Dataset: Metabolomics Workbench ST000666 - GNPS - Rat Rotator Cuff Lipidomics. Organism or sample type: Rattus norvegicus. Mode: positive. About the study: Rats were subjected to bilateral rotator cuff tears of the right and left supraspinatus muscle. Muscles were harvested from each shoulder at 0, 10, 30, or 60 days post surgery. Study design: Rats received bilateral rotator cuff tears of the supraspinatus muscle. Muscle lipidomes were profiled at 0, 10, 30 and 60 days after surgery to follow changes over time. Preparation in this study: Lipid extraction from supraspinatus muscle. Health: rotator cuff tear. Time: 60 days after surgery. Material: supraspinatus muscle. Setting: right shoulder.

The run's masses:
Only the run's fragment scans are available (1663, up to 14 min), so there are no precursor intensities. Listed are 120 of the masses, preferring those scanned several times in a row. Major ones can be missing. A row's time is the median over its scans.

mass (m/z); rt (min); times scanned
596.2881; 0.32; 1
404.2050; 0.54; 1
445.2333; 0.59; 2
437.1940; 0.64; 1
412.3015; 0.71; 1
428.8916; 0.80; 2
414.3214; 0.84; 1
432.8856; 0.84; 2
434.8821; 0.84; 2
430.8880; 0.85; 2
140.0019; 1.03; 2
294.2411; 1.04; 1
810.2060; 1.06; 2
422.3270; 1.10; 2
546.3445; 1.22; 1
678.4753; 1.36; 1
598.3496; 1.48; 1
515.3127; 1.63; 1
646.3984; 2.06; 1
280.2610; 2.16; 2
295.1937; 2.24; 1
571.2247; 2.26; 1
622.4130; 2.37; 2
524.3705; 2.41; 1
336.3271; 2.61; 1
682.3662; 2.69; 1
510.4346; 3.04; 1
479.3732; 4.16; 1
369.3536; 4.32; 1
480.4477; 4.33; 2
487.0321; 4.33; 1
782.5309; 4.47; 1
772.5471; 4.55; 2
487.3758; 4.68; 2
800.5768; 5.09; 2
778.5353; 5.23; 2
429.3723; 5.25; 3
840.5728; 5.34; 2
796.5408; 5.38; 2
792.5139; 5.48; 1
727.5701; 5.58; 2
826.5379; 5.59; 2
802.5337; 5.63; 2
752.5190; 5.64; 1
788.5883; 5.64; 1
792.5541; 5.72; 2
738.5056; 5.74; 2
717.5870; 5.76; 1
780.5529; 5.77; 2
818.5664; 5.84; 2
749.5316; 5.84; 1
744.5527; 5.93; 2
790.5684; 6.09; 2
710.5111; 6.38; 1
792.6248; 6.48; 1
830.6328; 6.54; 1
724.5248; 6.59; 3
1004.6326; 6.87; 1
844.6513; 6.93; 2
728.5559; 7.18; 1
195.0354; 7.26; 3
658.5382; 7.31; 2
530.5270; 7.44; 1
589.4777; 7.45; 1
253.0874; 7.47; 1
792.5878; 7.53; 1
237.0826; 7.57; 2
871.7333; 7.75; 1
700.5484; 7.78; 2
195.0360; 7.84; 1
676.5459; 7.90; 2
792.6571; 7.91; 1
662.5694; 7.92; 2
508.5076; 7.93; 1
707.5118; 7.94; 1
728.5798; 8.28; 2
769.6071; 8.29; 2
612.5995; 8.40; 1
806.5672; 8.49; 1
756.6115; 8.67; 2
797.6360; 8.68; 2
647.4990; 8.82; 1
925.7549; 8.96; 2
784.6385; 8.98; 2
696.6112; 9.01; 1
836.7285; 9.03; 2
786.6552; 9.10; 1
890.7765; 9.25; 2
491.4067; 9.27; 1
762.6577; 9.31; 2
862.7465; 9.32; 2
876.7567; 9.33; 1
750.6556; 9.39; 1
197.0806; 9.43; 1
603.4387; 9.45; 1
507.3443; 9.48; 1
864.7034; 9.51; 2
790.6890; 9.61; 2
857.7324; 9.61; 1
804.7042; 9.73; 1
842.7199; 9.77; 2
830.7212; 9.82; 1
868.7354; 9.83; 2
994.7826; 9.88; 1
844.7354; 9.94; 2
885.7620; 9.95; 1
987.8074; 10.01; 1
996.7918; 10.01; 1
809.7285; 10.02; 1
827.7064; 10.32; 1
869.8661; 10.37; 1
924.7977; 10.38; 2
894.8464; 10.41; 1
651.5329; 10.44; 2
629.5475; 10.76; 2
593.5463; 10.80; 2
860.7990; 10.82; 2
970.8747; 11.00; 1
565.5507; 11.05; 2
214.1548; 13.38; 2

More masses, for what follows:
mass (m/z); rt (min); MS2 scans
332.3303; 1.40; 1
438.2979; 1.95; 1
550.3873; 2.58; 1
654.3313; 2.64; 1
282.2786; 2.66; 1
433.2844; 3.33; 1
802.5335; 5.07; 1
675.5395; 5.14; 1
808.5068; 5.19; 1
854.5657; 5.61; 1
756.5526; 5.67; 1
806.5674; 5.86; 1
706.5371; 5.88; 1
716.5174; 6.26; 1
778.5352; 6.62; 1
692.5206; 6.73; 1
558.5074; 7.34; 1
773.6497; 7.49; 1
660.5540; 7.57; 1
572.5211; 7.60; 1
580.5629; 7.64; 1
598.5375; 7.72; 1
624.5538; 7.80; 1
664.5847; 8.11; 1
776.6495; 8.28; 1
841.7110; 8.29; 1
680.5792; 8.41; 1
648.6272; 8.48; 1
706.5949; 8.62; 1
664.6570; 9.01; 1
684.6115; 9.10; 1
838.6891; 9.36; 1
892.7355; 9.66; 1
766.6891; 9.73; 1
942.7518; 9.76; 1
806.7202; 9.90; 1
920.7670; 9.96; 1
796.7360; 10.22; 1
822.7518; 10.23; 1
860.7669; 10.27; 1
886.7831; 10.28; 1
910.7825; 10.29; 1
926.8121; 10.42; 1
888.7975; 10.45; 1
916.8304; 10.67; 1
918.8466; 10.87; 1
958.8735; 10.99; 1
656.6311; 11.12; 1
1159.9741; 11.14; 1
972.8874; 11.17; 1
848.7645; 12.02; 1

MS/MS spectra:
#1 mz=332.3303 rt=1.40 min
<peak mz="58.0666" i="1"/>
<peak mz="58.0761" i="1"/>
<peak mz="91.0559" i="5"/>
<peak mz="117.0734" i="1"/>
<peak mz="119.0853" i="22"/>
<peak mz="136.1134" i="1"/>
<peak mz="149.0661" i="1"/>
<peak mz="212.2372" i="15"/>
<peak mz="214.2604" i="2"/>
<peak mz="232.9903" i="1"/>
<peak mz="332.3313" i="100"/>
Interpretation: Tentatively Benzyl-dimethyl-tetradecylammonium, CCCCCCCCCCCCCC[N+](C)(C)Cc1ccccc1 or a related isomer (C23H42N, [M]+). Class: Benzene and substituted derivatives. This scan alone may not settle the call.
Chance of each structure for C23H42N [M]+:
- Benzyl-dimethyl-tetradecylammonium, CCCCCCCCCCCCCC[N+](C)(C)Cc1ccccc1 0.14
- dodecyl-[(3-ethylphenyl)methyl]-dimethylazanium, CCCCCCCCCCCC[N+](C)(C)Cc1cccc(CC)c1 0.06
- dodecyl-[(4-ethylphenyl)methyl]-dimethylazanium, CCCCCCCCCCCC[N+](C)(C)Cc1ccc(CC)cc1 0.03
- other 0.77

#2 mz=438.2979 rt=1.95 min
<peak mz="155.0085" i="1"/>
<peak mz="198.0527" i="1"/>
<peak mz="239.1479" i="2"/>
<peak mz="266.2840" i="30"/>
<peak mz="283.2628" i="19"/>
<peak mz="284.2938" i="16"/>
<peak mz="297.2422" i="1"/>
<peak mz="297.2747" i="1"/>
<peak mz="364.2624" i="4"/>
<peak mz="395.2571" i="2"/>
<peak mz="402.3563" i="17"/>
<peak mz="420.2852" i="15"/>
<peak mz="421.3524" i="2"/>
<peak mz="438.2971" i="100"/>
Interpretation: Probably LPE O-16:1, C21H44NO6P, as [M+H]+.

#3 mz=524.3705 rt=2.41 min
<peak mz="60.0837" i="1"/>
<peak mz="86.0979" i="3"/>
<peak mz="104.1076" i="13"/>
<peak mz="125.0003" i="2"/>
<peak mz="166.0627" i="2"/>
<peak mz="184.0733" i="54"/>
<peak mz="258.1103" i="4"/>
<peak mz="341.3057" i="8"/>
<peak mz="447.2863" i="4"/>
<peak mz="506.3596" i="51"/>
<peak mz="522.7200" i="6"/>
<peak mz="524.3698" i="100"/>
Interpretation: lysophosphatidylcholine; LPC 18:0; C26H54NO7P; [M+H]+. Branching and the place of the chain on the backbone are not determined.

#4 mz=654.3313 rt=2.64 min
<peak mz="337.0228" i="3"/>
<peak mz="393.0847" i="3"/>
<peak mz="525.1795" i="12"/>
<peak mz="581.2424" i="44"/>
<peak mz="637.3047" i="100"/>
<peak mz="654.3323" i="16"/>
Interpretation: [M+NH4]+ of C33H50O8P2; best candidate, uncertain: CC(C)(C)c1ccc(OP2(=O)OCC3(CO2)COP(=O)(Oc2ccc(C(C)(C)C)cc2C(C)(C)C)OC3)c(C(C)(C)C)c1.
Chance of each structure for C33H50O8P2 [M+NH4]+:
- CC(C)(C)c1ccc(OP2(=O)OCC3(CO2)COP(=O)(Oc2ccc(C(C)(C)C)cc2C(C)(C)C)OC3)c(C(C)(C)C)c1 0.63
- other 0.37

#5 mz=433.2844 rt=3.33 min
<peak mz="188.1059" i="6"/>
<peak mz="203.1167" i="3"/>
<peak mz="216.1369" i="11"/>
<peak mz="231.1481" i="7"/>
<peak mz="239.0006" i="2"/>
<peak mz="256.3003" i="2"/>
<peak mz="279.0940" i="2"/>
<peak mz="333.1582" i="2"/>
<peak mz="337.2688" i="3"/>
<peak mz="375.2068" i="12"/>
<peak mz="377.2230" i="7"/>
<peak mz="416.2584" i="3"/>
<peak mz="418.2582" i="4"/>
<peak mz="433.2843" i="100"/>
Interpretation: [M+H]+ of C28H36N2O2; best candidate, uncertain: CCOc1ccc2c(c1)C(C)=CC(C)(C)N2c1cc(OCC)cc2c1NC(C)(C)C=C2C.
Chance of each structure for C28H36N2O2 [M+H]+:
- CCOc1ccc2c(c1)C(C)=CC(C)(C)N2c1cc(OCC)cc2c1NC(C)(C)C=C2C 0.69
- other 0.31

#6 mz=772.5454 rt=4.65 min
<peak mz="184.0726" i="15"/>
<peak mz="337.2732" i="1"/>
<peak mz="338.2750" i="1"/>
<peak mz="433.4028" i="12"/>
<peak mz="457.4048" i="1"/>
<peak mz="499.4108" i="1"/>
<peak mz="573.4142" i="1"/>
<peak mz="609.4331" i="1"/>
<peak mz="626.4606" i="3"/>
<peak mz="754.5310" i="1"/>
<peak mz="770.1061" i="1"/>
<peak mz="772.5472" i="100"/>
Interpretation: Probably PC 34:3;O, C42H78NO9P, as [M+H]+.

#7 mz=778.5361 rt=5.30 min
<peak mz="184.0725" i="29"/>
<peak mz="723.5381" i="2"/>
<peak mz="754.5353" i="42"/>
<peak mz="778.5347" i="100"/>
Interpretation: Fragments are those of a phosphatidylcholine. Mass fits PC 36:6, C44H76NO8P, as [M+H]+.

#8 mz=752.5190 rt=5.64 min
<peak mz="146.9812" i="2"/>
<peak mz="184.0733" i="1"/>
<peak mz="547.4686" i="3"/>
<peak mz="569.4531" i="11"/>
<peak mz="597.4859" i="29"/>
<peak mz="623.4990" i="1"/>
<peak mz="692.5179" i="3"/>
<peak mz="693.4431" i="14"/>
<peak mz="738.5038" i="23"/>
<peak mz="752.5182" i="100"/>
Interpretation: Probably PC 34:5, C42H74NO8P, as [M+H]+.

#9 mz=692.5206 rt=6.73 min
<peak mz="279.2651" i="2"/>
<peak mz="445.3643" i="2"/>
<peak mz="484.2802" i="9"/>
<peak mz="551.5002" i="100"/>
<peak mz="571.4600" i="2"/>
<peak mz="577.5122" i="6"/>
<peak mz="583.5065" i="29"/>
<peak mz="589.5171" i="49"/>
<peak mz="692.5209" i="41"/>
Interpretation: Lipid: PE 32:0 (C37H74NO8P, [M+H]+).

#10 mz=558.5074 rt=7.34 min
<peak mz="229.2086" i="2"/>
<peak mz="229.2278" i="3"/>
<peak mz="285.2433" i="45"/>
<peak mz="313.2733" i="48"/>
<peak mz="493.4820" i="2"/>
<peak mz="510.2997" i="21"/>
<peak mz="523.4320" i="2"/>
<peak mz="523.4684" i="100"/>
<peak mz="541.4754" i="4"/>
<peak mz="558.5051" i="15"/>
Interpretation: diacylglycerol; DG 14:0_16:0; C33H64O5; [M+NH4]+.

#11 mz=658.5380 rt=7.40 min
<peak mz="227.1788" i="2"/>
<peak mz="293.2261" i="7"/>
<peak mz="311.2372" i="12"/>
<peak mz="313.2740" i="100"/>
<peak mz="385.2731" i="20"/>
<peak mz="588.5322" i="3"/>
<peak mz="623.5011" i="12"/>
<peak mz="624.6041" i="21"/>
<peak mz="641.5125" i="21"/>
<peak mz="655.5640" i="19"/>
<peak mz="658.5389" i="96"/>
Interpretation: DG 16:0_22:6, C41H68O5, [M+NH4]+; diacylglycerol by its class-specific fragments.

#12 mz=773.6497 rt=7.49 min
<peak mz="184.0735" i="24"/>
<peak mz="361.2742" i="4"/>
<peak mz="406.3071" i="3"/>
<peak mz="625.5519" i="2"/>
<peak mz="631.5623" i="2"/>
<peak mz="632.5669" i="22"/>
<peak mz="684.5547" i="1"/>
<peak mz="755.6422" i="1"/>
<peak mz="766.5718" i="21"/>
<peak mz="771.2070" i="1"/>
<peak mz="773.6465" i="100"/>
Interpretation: [M+H]+ of SM 39:1;O2, C44H89N2O6P (rule-based lipid annotation).

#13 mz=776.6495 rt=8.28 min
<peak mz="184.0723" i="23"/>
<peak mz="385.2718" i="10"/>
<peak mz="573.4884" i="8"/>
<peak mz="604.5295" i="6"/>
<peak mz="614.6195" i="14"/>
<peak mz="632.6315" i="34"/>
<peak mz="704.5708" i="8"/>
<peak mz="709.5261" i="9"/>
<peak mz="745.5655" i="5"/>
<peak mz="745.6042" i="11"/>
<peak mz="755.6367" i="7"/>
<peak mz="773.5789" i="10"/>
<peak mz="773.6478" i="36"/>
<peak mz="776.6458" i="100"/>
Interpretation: ether phosphatidylcholine; PC O-36:0; C44H90NO7P; [M+H]+. Sum composition; the individual chains are not resolved.

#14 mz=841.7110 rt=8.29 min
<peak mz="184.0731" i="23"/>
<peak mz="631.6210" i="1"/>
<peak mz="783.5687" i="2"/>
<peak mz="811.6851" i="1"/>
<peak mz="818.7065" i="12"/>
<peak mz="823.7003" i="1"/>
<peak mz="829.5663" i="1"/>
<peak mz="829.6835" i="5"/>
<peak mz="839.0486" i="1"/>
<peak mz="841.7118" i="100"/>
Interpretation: Lipid: SM 44:2;O2 (C49H97N2O6P, [M+H]+).

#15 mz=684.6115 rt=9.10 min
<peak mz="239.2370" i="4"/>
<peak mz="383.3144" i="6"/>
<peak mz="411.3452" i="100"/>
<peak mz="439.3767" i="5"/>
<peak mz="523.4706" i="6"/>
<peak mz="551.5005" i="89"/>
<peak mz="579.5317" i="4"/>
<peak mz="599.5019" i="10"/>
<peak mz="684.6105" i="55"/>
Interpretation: Lipid: TG 38:0 (C41H78O6, [M+NH4]+).

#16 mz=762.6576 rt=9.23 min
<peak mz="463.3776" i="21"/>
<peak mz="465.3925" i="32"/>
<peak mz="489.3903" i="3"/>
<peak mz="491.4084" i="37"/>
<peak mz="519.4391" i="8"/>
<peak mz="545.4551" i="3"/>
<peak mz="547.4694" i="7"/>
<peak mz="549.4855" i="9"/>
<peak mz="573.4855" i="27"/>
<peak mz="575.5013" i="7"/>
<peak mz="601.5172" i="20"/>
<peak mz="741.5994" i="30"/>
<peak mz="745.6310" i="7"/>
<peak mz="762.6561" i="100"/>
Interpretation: [M+NH4]+ of TG 44:3, C47H84O6 (rule-based lipid annotation).

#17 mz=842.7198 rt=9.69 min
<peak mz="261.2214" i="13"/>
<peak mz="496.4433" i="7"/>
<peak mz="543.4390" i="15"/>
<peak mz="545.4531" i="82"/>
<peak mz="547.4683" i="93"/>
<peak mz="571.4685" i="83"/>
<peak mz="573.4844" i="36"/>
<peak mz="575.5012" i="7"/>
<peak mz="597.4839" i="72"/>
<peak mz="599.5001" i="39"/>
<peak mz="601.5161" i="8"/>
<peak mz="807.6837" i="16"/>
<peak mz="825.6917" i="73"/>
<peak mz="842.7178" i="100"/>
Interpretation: [M+NH4]+ of TG 50:5, C53H92O6 (rule-based lipid annotation). Sum composition; the individual chains are not resolved.

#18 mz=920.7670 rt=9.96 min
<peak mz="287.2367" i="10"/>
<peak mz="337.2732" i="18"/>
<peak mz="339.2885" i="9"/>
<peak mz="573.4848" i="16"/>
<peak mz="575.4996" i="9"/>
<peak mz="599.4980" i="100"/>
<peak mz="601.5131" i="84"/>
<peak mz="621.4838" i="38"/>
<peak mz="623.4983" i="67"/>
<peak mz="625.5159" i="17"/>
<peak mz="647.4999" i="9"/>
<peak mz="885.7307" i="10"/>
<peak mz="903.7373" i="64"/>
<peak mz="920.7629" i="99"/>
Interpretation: Lipid: TG 56:8 (C59H98O6, [M+NH4]+). Sum composition; the individual chains are not resolved.

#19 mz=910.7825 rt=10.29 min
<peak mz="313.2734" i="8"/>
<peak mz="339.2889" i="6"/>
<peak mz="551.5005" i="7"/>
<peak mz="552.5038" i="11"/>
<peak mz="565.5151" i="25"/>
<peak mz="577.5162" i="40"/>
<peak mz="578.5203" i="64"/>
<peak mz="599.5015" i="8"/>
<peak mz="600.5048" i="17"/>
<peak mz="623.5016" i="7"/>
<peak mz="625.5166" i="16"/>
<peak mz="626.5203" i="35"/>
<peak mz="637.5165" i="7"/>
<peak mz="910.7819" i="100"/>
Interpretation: Lipid: TG 55:6 (C58H100O6, [M+NH4]+).

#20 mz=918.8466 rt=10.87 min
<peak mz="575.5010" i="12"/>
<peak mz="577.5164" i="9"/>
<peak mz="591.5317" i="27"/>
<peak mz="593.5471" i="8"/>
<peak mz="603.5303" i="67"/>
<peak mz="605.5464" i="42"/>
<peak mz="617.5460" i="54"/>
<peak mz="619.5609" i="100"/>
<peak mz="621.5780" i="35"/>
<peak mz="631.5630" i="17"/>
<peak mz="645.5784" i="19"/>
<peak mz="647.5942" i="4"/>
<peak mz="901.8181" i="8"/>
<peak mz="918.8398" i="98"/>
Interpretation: [M+NH4]+ of TG 55:2, C58H108O6 (rule-based lipid annotation).

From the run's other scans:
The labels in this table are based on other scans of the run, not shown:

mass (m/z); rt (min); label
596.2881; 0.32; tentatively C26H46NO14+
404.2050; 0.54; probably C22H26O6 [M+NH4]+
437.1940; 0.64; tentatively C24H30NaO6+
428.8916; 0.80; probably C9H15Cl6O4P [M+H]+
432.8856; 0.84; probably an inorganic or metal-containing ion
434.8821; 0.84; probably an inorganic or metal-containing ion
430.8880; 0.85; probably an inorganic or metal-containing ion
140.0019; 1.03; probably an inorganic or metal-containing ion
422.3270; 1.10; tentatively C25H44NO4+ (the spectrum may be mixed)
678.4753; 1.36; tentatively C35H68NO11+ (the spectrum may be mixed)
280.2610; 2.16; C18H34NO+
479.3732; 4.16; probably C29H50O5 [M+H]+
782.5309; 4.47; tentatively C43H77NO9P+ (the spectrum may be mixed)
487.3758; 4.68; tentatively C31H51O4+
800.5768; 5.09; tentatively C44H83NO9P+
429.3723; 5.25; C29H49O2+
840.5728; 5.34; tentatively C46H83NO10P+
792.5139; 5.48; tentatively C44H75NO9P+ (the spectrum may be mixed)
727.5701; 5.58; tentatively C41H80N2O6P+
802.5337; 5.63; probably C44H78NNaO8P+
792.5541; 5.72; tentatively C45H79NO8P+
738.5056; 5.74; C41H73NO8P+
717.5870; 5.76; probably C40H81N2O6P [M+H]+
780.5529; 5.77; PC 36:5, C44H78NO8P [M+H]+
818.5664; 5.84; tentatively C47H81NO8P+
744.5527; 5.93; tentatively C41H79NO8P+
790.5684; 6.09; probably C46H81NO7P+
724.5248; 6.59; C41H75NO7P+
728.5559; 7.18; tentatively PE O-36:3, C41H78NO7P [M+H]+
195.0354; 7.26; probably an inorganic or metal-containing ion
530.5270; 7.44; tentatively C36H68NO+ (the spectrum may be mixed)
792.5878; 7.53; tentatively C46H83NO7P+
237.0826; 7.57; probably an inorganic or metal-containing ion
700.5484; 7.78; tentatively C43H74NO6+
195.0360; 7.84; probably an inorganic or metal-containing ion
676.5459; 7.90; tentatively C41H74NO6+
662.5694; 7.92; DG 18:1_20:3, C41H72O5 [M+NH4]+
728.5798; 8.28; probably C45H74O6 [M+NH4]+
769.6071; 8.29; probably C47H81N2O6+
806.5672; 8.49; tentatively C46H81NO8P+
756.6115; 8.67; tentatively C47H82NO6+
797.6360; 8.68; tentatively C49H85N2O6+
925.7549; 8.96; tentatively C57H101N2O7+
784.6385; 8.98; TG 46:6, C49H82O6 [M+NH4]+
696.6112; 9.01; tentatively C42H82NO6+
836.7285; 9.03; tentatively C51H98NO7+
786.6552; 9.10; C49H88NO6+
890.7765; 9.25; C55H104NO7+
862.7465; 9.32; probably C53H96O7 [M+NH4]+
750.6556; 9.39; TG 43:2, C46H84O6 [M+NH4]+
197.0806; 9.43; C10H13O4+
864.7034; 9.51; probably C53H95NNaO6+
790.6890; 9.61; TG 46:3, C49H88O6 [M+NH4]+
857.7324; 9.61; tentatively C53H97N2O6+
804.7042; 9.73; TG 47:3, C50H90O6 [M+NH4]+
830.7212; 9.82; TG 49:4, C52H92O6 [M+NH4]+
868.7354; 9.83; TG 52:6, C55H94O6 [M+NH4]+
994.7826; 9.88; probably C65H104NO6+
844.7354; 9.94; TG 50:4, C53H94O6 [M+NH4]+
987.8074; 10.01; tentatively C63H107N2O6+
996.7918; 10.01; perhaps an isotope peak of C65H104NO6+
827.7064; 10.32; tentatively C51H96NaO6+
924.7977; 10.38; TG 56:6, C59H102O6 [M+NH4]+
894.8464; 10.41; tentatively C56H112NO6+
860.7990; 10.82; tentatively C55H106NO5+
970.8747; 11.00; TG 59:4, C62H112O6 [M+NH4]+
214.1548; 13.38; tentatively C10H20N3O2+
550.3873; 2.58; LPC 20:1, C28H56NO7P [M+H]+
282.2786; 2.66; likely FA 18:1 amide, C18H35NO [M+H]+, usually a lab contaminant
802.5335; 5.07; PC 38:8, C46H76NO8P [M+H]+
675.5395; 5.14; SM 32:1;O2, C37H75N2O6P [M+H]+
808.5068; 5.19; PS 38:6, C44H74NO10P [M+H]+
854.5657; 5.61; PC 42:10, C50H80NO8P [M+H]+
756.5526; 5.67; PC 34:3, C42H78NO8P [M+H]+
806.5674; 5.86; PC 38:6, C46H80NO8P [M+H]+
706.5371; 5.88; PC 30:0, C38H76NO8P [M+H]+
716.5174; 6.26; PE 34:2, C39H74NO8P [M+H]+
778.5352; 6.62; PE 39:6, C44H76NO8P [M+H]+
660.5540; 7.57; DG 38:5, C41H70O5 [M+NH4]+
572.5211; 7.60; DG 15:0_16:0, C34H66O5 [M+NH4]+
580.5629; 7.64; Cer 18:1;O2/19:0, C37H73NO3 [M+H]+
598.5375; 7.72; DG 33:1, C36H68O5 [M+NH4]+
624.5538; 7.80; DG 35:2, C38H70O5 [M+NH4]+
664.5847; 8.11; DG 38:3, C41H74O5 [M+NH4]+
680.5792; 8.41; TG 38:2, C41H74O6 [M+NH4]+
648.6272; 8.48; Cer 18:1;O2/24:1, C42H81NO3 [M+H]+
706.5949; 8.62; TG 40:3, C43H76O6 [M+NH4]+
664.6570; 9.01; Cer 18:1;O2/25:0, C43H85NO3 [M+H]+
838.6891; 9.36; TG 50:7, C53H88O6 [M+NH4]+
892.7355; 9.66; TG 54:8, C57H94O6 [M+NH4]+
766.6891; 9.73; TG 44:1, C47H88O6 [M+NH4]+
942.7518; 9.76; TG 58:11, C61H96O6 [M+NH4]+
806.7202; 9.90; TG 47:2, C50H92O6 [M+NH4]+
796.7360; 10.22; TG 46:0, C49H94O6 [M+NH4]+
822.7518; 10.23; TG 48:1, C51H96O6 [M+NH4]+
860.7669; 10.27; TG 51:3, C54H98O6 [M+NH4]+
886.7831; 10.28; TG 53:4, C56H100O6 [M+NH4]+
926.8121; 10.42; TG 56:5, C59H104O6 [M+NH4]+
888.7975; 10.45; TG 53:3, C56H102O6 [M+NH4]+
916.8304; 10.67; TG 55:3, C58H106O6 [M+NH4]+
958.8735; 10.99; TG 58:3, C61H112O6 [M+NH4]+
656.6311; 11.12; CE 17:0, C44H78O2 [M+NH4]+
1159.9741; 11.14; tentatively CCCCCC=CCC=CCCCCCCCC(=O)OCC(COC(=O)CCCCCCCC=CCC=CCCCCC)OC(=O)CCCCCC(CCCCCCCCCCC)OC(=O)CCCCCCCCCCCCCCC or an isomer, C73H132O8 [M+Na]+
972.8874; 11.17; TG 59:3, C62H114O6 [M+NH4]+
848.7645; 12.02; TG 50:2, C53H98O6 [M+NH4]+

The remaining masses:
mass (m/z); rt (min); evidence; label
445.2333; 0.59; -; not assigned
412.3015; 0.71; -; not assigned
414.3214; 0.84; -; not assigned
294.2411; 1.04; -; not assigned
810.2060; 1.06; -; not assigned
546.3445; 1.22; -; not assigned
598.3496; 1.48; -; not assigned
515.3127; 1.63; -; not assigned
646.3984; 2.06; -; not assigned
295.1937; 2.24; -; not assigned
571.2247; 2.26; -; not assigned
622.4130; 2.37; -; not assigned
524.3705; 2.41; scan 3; LPC 18:0, C26H54NO7P [M+H]+
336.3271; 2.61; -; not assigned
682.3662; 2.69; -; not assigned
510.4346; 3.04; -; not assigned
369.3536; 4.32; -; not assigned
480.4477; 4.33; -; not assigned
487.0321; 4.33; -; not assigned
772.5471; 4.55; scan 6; likely PC 34:3;O, C42H78NO9P [M+H]+
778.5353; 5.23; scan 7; PC 36:6, C44H76NO8P [M+H]+
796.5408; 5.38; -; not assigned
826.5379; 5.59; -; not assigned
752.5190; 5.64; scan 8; likely PC 34:5, C42H74NO8P [M+H]+
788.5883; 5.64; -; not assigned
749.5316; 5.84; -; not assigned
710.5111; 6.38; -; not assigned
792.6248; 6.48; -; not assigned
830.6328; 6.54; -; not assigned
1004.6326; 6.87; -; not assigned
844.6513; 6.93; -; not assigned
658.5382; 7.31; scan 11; DG 16:0_22:6, C41H68O5 [M+NH4]+
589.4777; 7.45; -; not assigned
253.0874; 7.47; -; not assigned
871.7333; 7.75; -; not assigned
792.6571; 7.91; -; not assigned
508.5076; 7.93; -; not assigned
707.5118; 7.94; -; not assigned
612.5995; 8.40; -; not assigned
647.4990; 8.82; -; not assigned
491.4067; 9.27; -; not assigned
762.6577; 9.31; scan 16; TG 44:3, C47H84O6 [M+NH4]+
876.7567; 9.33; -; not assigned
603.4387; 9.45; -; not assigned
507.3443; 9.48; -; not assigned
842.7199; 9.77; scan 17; TG 50:5, C53H92O6 [M+NH4]+
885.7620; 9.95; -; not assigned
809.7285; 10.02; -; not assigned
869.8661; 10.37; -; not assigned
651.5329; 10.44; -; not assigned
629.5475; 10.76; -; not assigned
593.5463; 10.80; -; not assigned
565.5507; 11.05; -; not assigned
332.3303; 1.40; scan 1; tentatively Benzyl-dimethyl-tetradecylammonium or an isomer, C23H42N [M]+, usually a lab contaminant
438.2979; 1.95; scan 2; likely LPE O-16:1, C21H44NO6P [M+H]+
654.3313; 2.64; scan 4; tentatively CC(C)(C)c1ccc(OP2(=O)OCC3(CO2)COP(=O)(Oc2ccc(C(C)(C)C)cc2C(C)(C)C)OC3)c(C(C)(C)C)c1, C33H50O8P2 [M+NH4]+, usually a lab contaminant
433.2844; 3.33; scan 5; tentatively CCOc1ccc2c(c1)C(C)=CC(C)(C)N2c1cc(OCC)cc2c1NC(C)(C)C=C2C, C28H36N2O2 [M+H]+, usually a lab contaminant
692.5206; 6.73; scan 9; PE 32:0, C37H74NO8P [M+H]+
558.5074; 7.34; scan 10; DG 14:0_16:0, C33H64O5 [M+NH4]+
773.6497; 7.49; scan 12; SM 39:1;O2, C44H89N2O6P [M+H]+
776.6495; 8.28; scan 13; PC O-36:0, C44H90NO7P [M+H]+
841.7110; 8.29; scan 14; SM 44:2;O2, C49H97N2O6P [M+H]+
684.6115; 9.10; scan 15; TG 38:0, C41H78O6 [M+NH4]+
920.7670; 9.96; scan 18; TG 56:8, C59H98O6 [M+NH4]+
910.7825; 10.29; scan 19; TG 55:6, C58H100O6 [M+NH4]+
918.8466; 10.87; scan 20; TG 55:2, C58H108O6 [M+NH4]+

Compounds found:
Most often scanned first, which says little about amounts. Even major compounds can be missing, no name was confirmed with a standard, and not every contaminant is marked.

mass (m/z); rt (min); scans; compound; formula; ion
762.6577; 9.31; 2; TG 44:3; C47H84O6; [M+NH4]+
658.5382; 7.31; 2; DG 16:0_22:6; C41H68O5; [M+NH4]+
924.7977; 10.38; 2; TG 56:6; C59H102O6; [M+NH4]+
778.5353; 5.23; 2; PC 36:6; C44H76NO8P; [M+H]+
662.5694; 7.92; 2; DG 18:1_20:3; C41H72O5; [M+NH4]+
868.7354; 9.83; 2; TG 52:6; C55H94O6; [M+NH4]+
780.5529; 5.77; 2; PC 36:5; C44H78NO8P; [M+H]+
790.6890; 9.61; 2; TG 46:3; C49H88O6; [M+NH4]+
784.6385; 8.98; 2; TG 46:6; C49H82O6; [M+NH4]+
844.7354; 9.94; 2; TG 50:4; C53H94O6; [M+NH4]+
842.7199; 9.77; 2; TG 50:5; C53H92O6; [M+NH4]+
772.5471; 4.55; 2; likely PC 34:3;O; C42H78NO9P; [M+H]+
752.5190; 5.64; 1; likely PC 34:5; C42H74NO8P; [M+H]+
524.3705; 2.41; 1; LPC 18:0; C26H54NO7P; [M+H]+
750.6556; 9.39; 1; TG 43:2; C46H84O6; [M+NH4]+
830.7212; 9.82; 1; TG 49:4; C52H92O6; [M+NH4]+
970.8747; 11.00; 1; TG 59:4; C62H112O6; [M+NH4]+
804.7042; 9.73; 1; TG 47:3; C50H90O6; [M+NH4]+
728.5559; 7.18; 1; tentatively PE O-36:3; C41H78NO7P; [M+H]+
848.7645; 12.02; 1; TG 50:2; C53H98O6; [M+NH4]+
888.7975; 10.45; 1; TG 53:3; C56H102O6; [M+NH4]+
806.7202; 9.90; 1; TG 47:2; C50H92O6; [M+NH4]+
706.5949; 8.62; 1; TG 40:3; C43H76O6; [M+NH4]+
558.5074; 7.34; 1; DG 14:0_16:0; C33H64O5; [M+NH4]+
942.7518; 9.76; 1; TG 58:11; C61H96O6; [M+NH4]+
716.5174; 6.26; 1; PE 34:2; C39H74NO8P; [M+H]+
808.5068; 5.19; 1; PS 38:6; C44H74NO10P; [M+H]+
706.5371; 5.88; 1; PC 30:0; C38H76NO8P; [M+H]+
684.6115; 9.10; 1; TG 38:0; C41H78O6; [M+NH4]+
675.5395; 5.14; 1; SM 32:1;O2; C37H75N2O6P; [M+H]+
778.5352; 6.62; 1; PE 39:6; C44H76NO8P; [M+H]+
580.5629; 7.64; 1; Cer 18:1;O2/19:0; C37H73NO3; [M+H]+
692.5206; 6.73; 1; PE 32:0; C37H74NO8P; [M+H]+
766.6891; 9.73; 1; TG 44:1; C47H88O6; [M+NH4]+
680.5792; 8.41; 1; TG 38:2; C41H74O6; [M+NH4]+
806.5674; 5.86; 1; PC 38:6; C46H80NO8P; [M+H]+
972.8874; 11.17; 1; TG 59:3; C62H114O6; [M+NH4]+
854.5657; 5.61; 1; PC 42:10; C50H80NO8P; [M+H]+
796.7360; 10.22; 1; TG 46:0; C49H94O6; [M+NH4]+
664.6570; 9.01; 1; Cer 18:1;O2/25:0; C43H85NO3; [M+H]+
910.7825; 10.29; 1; TG 55:6; C58H100O6; [M+NH4]+
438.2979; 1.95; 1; likely LPE O-16:1; C21H44NO6P; [M+H]+
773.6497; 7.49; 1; SM 39:1;O2; C44H89N2O6P; [M+H]+
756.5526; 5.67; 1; PC 34:3; C42H78NO8P; [M+H]+
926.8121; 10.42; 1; TG 56:5; C59H104O6; [M+NH4]+
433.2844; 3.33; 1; tentatively CCOc1ccc2c(c1)C(C)=CC(C)(C)N2c1cc(OCC)cc2c1NC(C)(C)C=C2C, usually a lab contaminant; C28H36N2O2; [M+H]+
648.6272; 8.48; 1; Cer 18:1;O2/24:1; C42H81NO3; [M+H]+
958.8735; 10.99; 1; TG 58:3; C61H112O6; [M+NH4]+
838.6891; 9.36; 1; TG 50:7; C53H88O6; [M+NH4]+
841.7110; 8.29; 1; SM 44:2;O2; C49H97N2O6P; [M+H]+
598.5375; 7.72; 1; DG 33:1; C36H68O5; [M+NH4]+
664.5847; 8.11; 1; DG 38:3; C41H74O5; [M+NH4]+
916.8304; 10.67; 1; TG 55:3; C58H106O6; [M+NH4]+
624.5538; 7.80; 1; DG 35:2; C38H70O5; [M+NH4]+
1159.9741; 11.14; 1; tentatively CCCCCC=CCC=CCCCCCCCC(=O)OCC(COC(=O)CCCCCCCC=CCC=CCCCCC)OC(=O)CCCCCC(CCCCCCCCCCC)OC(=O)CCCCCCCCCCCCCCC or an isomer; C73H132O8; [M+Na]+
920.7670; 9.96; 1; TG 56:8; C59H98O6; [M+NH4]+
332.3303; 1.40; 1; tentatively Benzyl-dimethyl-tetradecylammonium or an isomer, usually a lab contaminant; C23H42N; [M]+
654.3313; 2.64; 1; tentatively CC(C)(C)c1ccc(OP2(=O)OCC3(CO2)COP(=O)(Oc2ccc(C(C)(C)C)cc2C(C)(C)C)OC3)c(C(C)(C)C)c1, usually a lab contaminant; C33H50O8P2; [M+NH4]+
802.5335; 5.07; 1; PC 38:8; C46H76NO8P; [M+H]+
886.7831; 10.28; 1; TG 53:4; C56H100O6; [M+NH4]+
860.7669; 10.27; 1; TG 51:3; C54H98O6; [M+NH4]+
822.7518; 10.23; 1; TG 48:1; C51H96O6; [M+NH4]+
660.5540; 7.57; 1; DG 38:5; C41H70O5; [M+NH4]+
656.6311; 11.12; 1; CE 17:0; C44H78O2; [M+NH4]+
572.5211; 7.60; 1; DG 15:0_16:0; C34H66O5; [M+NH4]+
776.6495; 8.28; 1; PC O-36:0; C44H90NO7P; [M+H]+
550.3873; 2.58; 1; LPC 20:1; C28H56NO7P; [M+H]+
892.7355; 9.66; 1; TG 54:8; C57H94O6; [M+NH4]+
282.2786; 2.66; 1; likely FA 18:1 amide, usually a lab contaminant; C18H35NO; [M+H]+
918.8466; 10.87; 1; TG 55:2; C58H108O6; [M+NH4]+